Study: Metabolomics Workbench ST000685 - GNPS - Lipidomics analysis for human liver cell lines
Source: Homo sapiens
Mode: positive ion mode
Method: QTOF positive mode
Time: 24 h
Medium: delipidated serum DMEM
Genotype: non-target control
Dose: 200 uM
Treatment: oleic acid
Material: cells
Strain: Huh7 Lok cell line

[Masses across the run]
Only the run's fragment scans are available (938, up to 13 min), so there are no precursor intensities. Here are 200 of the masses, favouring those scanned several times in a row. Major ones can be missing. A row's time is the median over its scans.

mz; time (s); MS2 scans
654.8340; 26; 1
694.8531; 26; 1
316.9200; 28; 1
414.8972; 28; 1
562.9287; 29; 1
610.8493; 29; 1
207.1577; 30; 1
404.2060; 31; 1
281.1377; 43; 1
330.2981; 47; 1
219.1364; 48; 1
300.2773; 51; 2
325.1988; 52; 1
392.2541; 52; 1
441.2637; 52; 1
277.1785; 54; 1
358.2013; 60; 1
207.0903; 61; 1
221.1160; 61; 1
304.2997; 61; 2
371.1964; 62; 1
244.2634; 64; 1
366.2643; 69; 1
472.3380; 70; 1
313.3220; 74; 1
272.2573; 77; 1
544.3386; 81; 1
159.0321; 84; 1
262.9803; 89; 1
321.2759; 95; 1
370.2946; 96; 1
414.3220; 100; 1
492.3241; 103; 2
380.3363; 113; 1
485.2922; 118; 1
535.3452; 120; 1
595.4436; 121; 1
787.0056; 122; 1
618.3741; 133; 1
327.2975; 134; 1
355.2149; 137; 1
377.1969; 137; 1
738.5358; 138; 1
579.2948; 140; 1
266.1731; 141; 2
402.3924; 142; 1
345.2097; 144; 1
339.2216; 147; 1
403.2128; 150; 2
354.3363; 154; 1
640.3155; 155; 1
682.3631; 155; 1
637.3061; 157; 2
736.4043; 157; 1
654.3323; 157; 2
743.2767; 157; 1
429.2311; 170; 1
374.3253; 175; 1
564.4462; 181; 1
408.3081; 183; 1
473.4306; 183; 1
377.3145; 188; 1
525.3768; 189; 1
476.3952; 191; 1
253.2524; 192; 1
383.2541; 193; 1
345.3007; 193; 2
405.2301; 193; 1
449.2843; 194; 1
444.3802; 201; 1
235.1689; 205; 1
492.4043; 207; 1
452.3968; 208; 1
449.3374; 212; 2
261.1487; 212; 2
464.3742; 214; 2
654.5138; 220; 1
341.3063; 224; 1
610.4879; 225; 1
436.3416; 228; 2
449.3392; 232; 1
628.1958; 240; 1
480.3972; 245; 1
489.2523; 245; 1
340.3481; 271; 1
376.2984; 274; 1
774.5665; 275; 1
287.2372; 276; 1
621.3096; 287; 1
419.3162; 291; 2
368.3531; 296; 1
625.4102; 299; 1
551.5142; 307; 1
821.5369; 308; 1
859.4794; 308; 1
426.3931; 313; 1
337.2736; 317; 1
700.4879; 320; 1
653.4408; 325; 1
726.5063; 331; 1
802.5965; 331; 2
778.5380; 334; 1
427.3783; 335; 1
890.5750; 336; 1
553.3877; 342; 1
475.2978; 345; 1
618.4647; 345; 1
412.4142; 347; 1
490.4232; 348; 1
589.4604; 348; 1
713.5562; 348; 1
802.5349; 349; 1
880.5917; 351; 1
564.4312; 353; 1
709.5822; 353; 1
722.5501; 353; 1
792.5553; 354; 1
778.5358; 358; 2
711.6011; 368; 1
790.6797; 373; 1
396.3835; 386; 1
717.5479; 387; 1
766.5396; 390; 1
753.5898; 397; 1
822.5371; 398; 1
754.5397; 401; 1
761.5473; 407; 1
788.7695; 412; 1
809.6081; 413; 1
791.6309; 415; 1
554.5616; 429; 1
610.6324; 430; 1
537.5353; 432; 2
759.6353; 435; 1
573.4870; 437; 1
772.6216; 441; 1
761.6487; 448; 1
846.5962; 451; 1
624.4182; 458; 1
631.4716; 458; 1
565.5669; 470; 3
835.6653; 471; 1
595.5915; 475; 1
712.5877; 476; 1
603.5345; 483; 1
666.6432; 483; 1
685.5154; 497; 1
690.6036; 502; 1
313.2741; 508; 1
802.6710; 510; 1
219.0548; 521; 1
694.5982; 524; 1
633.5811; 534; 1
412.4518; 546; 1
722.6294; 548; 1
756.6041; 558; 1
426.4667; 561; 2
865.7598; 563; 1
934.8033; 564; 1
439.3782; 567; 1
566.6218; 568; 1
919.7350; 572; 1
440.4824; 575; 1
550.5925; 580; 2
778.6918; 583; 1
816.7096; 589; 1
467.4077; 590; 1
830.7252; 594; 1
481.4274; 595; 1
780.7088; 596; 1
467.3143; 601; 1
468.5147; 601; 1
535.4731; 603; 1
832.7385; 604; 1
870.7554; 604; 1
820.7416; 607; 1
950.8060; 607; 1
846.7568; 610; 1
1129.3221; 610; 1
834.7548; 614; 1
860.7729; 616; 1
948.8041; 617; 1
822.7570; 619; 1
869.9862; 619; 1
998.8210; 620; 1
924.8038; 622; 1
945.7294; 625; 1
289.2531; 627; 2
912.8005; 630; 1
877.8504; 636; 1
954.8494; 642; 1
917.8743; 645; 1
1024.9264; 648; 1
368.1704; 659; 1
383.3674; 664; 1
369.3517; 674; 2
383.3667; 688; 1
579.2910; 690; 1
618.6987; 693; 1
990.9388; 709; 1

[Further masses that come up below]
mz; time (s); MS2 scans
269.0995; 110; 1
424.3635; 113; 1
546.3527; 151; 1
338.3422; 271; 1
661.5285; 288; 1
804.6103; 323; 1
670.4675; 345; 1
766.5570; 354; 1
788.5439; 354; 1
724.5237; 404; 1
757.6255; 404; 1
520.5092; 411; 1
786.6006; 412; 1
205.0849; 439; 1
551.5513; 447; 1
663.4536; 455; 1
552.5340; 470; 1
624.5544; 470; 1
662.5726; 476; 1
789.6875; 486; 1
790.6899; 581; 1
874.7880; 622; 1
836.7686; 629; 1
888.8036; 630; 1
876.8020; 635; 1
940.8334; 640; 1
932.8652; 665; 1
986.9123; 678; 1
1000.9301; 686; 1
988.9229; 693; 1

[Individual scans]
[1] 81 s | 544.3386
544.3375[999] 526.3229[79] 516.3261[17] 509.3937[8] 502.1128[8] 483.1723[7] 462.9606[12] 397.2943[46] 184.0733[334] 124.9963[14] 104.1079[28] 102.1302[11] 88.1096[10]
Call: Fragments are those of a lysophosphatidylcholine. Mass fits LPC 20:4, C28H50NO7P, as [M+H]+.

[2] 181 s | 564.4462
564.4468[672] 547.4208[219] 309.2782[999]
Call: Assigned ions: 547.4208 C30H59O8+, 309.2782 C20H37O2+. Likely CCCCCCCCC=CCCCCCCCC(=O)OCCOCCOCCOCCOCCOCCO or a close isomer (C30H58O8, [M+NH4]+). Estimated probability 0.74. Class: Fatty Acyls.

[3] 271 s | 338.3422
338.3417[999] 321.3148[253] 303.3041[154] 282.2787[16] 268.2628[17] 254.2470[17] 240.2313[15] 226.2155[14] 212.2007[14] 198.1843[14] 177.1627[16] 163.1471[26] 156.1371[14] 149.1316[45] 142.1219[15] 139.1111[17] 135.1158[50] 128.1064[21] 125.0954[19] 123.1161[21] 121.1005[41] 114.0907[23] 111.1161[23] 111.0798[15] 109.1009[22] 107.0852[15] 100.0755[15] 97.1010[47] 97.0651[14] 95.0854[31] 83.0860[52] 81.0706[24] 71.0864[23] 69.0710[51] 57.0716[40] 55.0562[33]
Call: Fragment formulas: 321.3148 C22H41O+, 303.3041 C22H39+, 135.1158 C10H15+, 83.0860 C6H11+. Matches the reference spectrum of FA 22:1 amide: C22H43NO, ion [M+H]+.

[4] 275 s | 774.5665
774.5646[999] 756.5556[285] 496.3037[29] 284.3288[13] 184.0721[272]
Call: Precursor loses H2O to 756.5556. Peaks explained: 756.5556 C42H79NO8P+, 496.3037 C23H47NO8P+, 184.0721 C5H15NO4P+. Probably PC 34:2;O, C42H80NO9P, as [M+H]+. Estimated probability 0.74.

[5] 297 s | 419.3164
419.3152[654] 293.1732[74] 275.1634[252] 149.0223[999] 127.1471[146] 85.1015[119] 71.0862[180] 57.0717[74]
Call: Fragments: 275.1634 C17H23O3+, 149.0223 C8H5O3+, 127.1471 C9H19+, 71.0862 C5H11+. Likely Diisononyl phthalate, CC(C)CCCCCCOC(=O)c1ccccc1C(=O)OCCCCCCC(C)C or a close isomer (C26H42O4, [M+H]+). Estimated probability 0.76. Class: Benzene and substituted derivatives.

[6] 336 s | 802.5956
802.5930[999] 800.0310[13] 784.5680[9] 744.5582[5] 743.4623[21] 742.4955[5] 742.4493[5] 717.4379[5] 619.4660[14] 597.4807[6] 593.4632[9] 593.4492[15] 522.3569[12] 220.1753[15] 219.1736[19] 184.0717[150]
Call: Assigned product ions: 619.4660 C34H68O7P+, 597.4807 C32H70O7P+, 593.4492 C32H66O7P+, 522.3569 C26H53NO7P+, 219.1736 C15H23O+, 184.0717 C5H15NO4P+. Probably PC 36:2;O, C44H84NO9P, as [M+H]+. Estimated probability 0.79.

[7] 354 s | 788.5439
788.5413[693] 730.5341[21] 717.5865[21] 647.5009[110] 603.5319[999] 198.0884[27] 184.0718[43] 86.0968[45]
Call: phosphatidylserine; PS 36:2; C42H78NO10P; [M+H]+.

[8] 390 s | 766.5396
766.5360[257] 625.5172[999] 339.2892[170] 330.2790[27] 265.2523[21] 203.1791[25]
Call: Fragments are those of a phosphatidylethanolamine. Mass fits PE 38:5, C43H76NO8P, as [M+H]+.

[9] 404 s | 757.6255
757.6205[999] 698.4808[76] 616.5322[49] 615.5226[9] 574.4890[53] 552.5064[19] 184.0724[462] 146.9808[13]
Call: [M+H]+ of SM 38:2;O2, C43H85N2O6P. Estimated probability 0.98.

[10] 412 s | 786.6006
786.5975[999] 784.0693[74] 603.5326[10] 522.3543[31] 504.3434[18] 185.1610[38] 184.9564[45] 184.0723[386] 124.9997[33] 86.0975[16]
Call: Fragments: 522.3543 C26H53NO7P+, 504.3434 C26H51NO6P+, 184.0723 C5H15NO4P+, 124.9997 C2H6O4P+. [M+H]+ of PC 36:2, C44H84NO8P (rule-based lipid annotation).

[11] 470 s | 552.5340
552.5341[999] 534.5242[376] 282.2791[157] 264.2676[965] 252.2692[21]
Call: Fragments: 534.5242 C35H68NO2+, 264.2676 C18H34N+. Lipid: Cer 18:1;O2/17:0 (C35H69NO3, [M+H]+).

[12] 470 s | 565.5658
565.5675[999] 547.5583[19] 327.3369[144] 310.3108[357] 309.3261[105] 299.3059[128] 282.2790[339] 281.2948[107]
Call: Fragment formulas: 310.3108 C20H40NO+, 282.2790 C18H36NO+. Tentatively N-[2-(hexadecanoylamino)ethyl]octadecanamide, CCCCCCCCCCCCCCCCCC(=O)NCCNC(=O)CCCCCCCCCCCCCCC or a related isomer (C36H72N2O2, [M+H]+). Estimated probability 0.58. Class: Fatty Acyls.

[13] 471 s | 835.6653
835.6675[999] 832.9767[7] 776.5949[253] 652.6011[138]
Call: Probably SM 42:2;O2, C47H93N2O6P, as [M+Na]+. Estimated probability 0.82.

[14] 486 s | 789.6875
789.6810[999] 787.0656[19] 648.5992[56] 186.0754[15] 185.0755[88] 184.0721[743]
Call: Fragments: 648.5992 C38H83NO4P+, 184.0721 C5H15NO4P+. SM 40:0;O2, C45H93N2O6P, [M+H]+; sphingomyelin by its class-specific fragments.

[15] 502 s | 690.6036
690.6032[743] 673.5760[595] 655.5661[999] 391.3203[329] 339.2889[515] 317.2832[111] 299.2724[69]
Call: Fragments: 673.5760 C43H77O5+, 655.5661 C43H75O4+, 339.2889 C21H39O3+. DG 18:1_22:3, C43H76O5, [M+NH4]+; diacylglycerol by its class-specific fragments. Chain lengths come from the fragments; sn-positions and double-bond positions are open.

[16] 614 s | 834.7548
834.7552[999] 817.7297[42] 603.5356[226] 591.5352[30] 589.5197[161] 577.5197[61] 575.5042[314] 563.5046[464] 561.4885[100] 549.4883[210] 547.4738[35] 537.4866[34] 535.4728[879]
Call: Assigned product ions: 603.5356 C39H71O4+, 575.5042 C37H67O4+, 563.5046 C36H67O4+, 535.4728 C34H63O4+. Level 3: TG 49:2 | C52H96O6 | [M+NH4]+.

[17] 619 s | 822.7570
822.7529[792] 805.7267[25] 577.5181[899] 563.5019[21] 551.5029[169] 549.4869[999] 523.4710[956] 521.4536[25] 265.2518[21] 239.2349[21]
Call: Assigned ions: 577.5181 C37H69O4+, 551.5029 C35H67O4+, 549.4869 C35H65O4+, 523.4710 C33H63O4+. [M+NH4]+ of TG 48:1, C51H96O6 (rule-based lipid annotation).

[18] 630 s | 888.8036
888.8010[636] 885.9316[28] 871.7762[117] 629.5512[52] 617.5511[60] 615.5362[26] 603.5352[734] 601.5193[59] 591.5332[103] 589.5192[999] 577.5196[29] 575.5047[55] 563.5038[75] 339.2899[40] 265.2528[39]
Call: Fragments: 871.7762 C56H103O6+, 603.5352 C39H71O4+, 589.5192 C38H69O4+. triacylglycerol; TG 53:3; C56H102O6; [M+NH4]+.

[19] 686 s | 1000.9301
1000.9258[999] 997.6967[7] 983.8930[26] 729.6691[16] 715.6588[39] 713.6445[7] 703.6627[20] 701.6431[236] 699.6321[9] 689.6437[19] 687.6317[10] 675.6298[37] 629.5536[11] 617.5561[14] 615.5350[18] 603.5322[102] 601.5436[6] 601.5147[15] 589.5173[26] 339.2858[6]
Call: Assigned ions: 715.6588 C47H87O4+, 701.6431 C46H85O4+, 675.6298 C44H83O4+, 603.5322 C39H71O4+. triacylglycerol; TG 61:3; C64H118O6; [M+NH4]+. Only the total of carbons and double bonds is known.

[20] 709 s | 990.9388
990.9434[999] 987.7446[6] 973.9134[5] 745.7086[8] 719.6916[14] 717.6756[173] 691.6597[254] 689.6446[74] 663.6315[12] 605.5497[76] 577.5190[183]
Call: Fragment formulas: 691.6597 C45H87O4+, 577.5190 C37H69O4+. Lipid: TG 60:1 (C63H120O6, [M+NH4]+).

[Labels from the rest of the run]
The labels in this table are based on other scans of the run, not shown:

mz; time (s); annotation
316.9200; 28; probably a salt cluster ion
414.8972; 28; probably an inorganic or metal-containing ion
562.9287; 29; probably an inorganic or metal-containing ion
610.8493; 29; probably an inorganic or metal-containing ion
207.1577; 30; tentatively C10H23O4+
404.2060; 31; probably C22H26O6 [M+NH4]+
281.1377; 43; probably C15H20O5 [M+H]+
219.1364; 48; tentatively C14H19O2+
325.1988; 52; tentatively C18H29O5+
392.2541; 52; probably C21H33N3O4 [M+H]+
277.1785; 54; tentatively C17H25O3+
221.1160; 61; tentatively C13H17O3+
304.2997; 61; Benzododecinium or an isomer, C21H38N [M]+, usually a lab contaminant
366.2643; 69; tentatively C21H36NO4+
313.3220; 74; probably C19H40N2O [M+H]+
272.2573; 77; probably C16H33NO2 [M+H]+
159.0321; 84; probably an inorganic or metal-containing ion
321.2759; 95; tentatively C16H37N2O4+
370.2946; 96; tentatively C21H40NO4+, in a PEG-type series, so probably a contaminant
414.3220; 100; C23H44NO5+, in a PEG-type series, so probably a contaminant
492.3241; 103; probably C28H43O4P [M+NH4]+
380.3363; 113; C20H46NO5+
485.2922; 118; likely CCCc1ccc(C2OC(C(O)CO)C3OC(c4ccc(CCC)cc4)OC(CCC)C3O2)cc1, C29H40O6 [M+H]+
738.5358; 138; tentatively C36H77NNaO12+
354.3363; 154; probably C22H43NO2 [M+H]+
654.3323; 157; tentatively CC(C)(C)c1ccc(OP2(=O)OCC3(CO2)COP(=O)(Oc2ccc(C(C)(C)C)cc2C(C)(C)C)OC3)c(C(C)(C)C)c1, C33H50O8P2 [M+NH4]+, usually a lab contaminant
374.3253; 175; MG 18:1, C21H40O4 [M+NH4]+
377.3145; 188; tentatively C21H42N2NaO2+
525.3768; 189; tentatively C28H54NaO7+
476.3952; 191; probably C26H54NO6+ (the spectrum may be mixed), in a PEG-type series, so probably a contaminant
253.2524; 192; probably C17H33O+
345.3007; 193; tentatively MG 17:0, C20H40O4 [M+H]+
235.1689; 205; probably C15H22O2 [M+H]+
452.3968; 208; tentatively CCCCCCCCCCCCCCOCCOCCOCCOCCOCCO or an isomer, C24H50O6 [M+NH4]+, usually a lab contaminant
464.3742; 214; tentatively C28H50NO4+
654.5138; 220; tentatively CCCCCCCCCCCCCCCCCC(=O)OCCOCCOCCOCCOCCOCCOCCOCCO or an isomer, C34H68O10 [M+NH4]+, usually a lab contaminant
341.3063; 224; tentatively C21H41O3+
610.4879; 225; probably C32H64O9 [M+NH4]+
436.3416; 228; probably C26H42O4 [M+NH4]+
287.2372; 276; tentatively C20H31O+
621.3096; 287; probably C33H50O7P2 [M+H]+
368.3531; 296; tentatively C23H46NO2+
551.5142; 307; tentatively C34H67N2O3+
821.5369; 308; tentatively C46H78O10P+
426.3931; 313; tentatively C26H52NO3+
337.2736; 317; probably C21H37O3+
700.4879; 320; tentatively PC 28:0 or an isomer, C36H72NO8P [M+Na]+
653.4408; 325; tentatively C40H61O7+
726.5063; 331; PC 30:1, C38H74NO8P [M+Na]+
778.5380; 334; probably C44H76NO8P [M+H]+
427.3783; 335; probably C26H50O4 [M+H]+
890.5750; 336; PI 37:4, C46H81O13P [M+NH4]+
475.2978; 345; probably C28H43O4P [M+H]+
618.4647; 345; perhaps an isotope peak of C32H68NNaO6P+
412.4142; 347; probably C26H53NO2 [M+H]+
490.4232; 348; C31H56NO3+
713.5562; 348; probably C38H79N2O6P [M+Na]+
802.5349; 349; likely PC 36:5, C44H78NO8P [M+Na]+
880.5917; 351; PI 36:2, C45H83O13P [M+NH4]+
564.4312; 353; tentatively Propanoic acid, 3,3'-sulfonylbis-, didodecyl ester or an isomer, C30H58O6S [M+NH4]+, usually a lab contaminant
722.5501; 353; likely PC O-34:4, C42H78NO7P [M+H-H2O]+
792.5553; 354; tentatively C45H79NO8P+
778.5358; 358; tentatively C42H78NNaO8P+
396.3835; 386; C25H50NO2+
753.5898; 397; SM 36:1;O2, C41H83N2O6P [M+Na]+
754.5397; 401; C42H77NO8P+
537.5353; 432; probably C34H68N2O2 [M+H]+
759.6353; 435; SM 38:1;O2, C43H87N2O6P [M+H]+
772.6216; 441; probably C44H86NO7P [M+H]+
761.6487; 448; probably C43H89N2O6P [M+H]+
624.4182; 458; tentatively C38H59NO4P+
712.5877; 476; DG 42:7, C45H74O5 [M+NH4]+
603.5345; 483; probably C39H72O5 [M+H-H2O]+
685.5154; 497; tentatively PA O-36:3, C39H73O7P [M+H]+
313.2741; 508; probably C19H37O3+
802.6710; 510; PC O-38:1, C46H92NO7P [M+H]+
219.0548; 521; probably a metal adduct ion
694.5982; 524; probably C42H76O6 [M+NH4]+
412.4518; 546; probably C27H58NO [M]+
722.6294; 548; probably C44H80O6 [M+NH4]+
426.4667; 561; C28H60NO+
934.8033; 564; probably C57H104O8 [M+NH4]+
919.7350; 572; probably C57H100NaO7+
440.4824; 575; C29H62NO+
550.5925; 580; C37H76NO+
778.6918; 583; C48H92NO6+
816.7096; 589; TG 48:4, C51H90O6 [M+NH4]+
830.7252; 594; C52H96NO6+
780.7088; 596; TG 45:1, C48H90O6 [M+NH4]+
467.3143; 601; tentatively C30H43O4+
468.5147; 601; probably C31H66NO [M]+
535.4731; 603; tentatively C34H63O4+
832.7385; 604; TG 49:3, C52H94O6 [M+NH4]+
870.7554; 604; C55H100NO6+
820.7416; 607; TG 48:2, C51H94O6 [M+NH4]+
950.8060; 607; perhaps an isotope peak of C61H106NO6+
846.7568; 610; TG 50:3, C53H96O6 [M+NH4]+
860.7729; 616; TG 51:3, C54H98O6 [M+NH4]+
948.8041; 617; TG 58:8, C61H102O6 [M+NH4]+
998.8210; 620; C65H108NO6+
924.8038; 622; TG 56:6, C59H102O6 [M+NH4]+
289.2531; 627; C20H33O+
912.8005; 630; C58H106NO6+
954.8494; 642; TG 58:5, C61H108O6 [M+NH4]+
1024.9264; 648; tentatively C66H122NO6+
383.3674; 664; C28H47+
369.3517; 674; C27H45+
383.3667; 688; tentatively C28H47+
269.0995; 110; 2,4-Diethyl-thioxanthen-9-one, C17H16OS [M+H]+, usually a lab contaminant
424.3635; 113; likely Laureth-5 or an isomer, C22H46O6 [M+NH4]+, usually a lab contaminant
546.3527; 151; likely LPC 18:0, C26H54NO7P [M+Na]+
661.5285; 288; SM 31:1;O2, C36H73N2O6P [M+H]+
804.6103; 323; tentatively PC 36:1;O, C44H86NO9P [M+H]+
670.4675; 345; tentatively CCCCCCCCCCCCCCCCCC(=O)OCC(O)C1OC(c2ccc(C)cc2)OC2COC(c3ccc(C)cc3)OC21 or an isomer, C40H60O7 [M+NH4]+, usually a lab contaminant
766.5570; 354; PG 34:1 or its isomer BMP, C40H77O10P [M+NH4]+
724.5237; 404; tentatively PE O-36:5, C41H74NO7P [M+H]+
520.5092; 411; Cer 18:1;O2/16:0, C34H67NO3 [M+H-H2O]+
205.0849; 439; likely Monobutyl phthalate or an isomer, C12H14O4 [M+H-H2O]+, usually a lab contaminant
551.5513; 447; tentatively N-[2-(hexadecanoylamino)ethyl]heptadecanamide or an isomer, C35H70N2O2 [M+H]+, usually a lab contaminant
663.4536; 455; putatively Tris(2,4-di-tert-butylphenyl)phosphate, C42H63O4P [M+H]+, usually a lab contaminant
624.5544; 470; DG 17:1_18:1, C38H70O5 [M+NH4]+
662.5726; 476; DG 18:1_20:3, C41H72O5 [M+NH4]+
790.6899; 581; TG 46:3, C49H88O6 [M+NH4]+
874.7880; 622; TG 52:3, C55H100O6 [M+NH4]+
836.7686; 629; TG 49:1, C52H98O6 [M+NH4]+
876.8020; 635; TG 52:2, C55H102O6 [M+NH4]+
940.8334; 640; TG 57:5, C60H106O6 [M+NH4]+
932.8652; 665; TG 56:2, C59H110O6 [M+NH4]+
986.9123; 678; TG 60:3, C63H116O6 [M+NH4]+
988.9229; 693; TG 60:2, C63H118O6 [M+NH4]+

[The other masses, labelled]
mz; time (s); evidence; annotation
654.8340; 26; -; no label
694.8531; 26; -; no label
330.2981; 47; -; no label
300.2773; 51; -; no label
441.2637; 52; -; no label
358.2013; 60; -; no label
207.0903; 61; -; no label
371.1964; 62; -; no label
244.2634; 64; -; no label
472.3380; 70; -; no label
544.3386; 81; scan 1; LPC 20:4, C28H50NO7P [M+H]+
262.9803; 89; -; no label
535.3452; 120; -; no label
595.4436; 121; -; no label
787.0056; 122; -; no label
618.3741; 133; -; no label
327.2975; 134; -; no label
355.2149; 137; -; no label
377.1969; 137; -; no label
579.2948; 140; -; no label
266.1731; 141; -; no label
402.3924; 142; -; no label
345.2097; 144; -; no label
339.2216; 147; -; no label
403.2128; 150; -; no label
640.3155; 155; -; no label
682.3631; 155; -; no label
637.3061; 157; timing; probably [M+H]+ of the molecule that gives 654.3323 (C33H50O8P2), usually a lab contaminant
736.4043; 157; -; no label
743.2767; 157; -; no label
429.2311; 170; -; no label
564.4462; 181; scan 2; likely CCCCCCCCC=CCCCCCCCC(=O)OCCOCCOCCOCCOCCOCCO or an isomer, C30H58O8 [M+NH4]+, usually a lab contaminant
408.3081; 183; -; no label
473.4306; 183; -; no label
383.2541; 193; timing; probably [M+K]+ of the molecule that gives 345.3007 (tentatively MG 17:0)
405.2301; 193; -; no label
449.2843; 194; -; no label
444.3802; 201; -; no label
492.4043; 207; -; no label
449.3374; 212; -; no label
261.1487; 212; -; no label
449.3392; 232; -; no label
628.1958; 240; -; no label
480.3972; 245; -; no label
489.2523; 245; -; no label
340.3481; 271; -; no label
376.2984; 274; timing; probably [M+K]+ of the molecule that gives 338.3422 (putatively FA 22:1 amide), usually a lab contaminant
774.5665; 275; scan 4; likely PC 34:2;O, C42H80NO9P [M+H]+
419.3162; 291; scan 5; likely Diisononyl phthalate or an isomer, C26H42O4 [M+H]+, usually a lab contaminant
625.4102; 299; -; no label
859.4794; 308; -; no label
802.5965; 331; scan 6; likely PC 36:2;O, C44H84NO9P [M+H]+
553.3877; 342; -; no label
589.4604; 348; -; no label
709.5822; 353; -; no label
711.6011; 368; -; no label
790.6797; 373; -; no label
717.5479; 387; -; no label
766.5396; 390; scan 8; PE 38:5, C43H76NO8P [M+H]+
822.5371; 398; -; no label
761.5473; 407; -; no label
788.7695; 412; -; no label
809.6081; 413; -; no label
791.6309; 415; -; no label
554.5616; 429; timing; probably [M+NH4]+ of the molecule that gives 537.5353 (C34H68N2O2)
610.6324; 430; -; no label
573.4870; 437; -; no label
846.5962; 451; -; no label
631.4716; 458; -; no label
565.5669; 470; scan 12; tentatively N-[2-(hexadecanoylamino)ethyl]octadecanamide or an isomer, C36H72N2O2 [M+H]+, usually a lab contaminant
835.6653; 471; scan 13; likely SM 42:2;O2, C47H93N2O6P [M+Na]+
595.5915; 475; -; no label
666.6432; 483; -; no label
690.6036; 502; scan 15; DG 18:1_22:3, C43H76O5 [M+NH4]+
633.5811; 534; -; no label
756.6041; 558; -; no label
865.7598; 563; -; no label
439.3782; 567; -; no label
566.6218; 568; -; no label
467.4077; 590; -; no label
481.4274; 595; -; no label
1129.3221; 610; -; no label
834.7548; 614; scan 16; TG 49:2, C52H96O6 [M+NH4]+
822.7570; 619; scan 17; TG 48:1, C51H96O6 [M+NH4]+
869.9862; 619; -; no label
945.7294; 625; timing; probably [M+K]+ of the molecule that gives 924.8038 (TG 56:6)
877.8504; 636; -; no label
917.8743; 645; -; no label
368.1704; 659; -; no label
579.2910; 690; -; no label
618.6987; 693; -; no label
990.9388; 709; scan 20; TG 60:1, C63H120O6 [M+NH4]+
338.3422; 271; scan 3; putatively FA 22:1 amide, C22H43NO [M+H]+, usually a lab contaminant
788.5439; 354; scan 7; PS 36:2, C42H78NO10P [M+H]+
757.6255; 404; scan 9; SM 38:2;O2, C43H85N2O6P [M+H]+
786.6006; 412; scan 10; PC 36:2, C44H84NO8P [M+H]+
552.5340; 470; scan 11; Cer 18:1;O2/17:0, C35H69NO3 [M+H]+
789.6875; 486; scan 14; SM 40:0;O2, C45H93N2O6P [M+H]+
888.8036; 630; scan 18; TG 53:3, C56H102O6 [M+NH4]+
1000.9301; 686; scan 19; TG 61:3, C64H118O6 [M+NH4]+

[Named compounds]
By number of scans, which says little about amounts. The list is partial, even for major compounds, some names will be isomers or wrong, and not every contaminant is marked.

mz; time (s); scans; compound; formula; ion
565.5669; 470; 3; tentatively N-[2-(hexadecanoylamino)ethyl]octadecanamide or an isomer, usually a lab contaminant; C36H72N2O2; [M+H]+
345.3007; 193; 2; tentatively MG 17:0; C20H40O4; [M+H]+
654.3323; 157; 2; tentatively CC(C)(C)c1ccc(OP2(=O)OCC3(CO2)COP(=O)(Oc2ccc(C(C)(C)C)cc2C(C)(C)C)OC3)c(C(C)(C)C)c1, usually a lab contaminant; C33H50O8P2; [M+NH4]+
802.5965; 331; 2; likely PC 36:2;O; C44H84NO9P; [M+H]+
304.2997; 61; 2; Benzododecinium or an isomer, usually a lab contaminant; C21H38N; [M]+
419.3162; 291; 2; likely Diisononyl phthalate or an isomer, usually a lab contaminant; C26H42O4; [M+H]+
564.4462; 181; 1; likely CCCCCCCCC=CCCCCCCCC(=O)OCCOCCOCCOCCOCCOCCO or an isomer, usually a lab contaminant; C30H58O8; [M+NH4]+
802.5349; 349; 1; likely PC 36:5; C44H78NO8P; [M+Na]+
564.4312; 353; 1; tentatively Propanoic acid, 3,3'-sulfonylbis-, didodecyl ester or an isomer, usually a lab contaminant; C30H58O6S; [M+NH4]+
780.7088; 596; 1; TG 45:1; C48H90O6; [M+NH4]+
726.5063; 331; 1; PC 30:1; C38H74NO8P; [M+Na]+
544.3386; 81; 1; LPC 20:4; C28H50NO7P; [M+H]+
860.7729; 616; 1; TG 51:3; C54H98O6; [M+NH4]+
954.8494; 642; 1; TG 58:5; C61H108O6; [M+NH4]+
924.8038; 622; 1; TG 56:6; C59H102O6; [M+NH4]+
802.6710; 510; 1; PC O-38:1; C46H92NO7P; [M+H]+
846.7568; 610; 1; TG 50:3; C53H96O6; [M+NH4]+
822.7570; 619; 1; TG 48:1; C51H96O6; [M+NH4]+
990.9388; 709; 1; TG 60:1; C63H120O6; [M+NH4]+
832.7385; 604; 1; TG 49:3; C52H94O6; [M+NH4]+
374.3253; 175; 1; MG 18:1; C21H40O4; [M+NH4]+
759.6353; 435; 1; SM 38:1;O2; C43H87N2O6P; [M+H]+
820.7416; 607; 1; TG 48:2; C51H94O6; [M+NH4]+
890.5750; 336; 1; PI 37:4; C46H81O13P; [M+NH4]+
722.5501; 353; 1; likely PC O-34:4; C42H78NO7P; [M+H-H2O]+
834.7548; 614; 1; TG 49:2; C52H96O6; [M+NH4]+
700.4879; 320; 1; tentatively PC 28:0 or an isomer; C36H72NO8P; [M+Na]+
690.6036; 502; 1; DG 18:1_22:3; C43H76O5; [M+NH4]+
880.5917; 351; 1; PI 36:2; C45H83O13P; [M+NH4]+
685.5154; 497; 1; tentatively PA O-36:3; C39H73O7P; [M+H]+
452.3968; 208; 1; tentatively CCCCCCCCCCCCCCOCCOCCOCCOCCOCCO or an isomer, usually a lab contaminant; C24H50O6; [M+NH4]+
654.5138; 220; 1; tentatively CCCCCCCCCCCCCCCCCC(=O)OCCOCCOCCOCCOCCOCCOCCOCCO or an isomer, usually a lab contaminant; C34H68O10; [M+NH4]+
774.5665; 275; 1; likely PC 34:2;O; C42H80NO9P; [M+H]+
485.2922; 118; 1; likely CCCc1ccc(C2OC(C(O)CO)C3OC(c4ccc(CCC)cc4)OC(CCC)C3O2)cc1; C29H40O6; [M+H]+
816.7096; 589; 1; TG 48:4; C51H90O6; [M+NH4]+
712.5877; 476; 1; DG 42:7; C45H74O5; [M+NH4]+
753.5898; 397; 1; SM 36:1;O2; C41H83N2O6P; [M+Na]+
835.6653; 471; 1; likely SM 42:2;O2; C47H93N2O6P; [M+Na]+
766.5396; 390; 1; PE 38:5; C43H76NO8P; [M+H]+
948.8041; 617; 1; TG 58:8; C61H102O6; [M+NH4]+
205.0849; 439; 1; likely Monobutyl phthalate or an isomer, usually a lab contaminant; C12H14O4; [M+H-H2O]+
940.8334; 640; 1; TG 57:5; C60H106O6; [M+NH4]+
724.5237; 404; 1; tentatively PE O-36:5; C41H74NO7P; [M+H]+
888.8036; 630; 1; TG 53:3; C56H102O6; [M+NH4]+
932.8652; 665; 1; TG 56:2; C59H110O6; [M+NH4]+
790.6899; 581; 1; TG 46:3; C49H88O6; [M+NH4]+
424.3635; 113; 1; likely Laureth-5 or an isomer, usually a lab contaminant; C22H46O6; [M+NH4]+
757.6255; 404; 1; SM 38:2;O2; C43H85N2O6P; [M+H]+
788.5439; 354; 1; PS 36:2; C42H78NO10P; [M+H]+
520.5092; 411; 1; Cer 18:1;O2/16:0; C34H67NO3; [M+H-H2O]+
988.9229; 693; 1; TG 60:2; C63H118O6; [M+NH4]+
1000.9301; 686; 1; TG 61:3; C64H118O6; [M+NH4]+
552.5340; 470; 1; Cer 18:1;O2/17:0; C35H69NO3; [M+H]+
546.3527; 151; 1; likely LPC 18:0; C26H54NO7P; [M+Na]+
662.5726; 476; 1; DG 18:1_20:3; C41H72O5; [M+NH4]+
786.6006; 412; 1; PC 36:2; C44H84NO8P; [M+H]+
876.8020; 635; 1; TG 52:2; C55H102O6; [M+NH4]+
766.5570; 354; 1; PG 34:1 or its isomer BMP; C40H77O10P; [M+NH4]+
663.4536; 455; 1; putatively Tris(2,4-di-tert-butylphenyl)phosphate, usually a lab contaminant; C42H63O4P; [M+H]+
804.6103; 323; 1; tentatively PC 36:1;O; C44H86NO9P; [M+H]+
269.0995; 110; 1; 2,4-Diethyl-thioxanthen-9-one, usually a lab contaminant; C17H16OS; [M+H]+
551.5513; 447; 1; tentatively N-[2-(hexadecanoylamino)ethyl]heptadecanamide or an isomer, usually a lab contaminant; C35H70N2O2; [M+H]+
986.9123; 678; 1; TG 60:3; C63H116O6; [M+NH4]+
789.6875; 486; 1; SM 40:0;O2; C45H93N2O6P; [M+H]+
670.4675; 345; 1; tentatively CCCCCCCCCCCCCCCCCC(=O)OCC(O)C1OC(c2ccc(C)cc2)OC2COC(c3ccc(C)cc3)OC21 or an isomer, usually a lab contaminant; C40H60O7; [M+NH4]+
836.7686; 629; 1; TG 49:1; C52H98O6; [M+NH4]+
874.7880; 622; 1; TG 52:3; C55H100O6; [M+NH4]+
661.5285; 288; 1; SM 31:1;O2; C36H73N2O6P; [M+H]+
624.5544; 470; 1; DG 17:1_18:1; C38H70O5; [M+NH4]+
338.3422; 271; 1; putatively FA 22:1 amide, usually a lab contaminant; C22H43NO; [M+H]+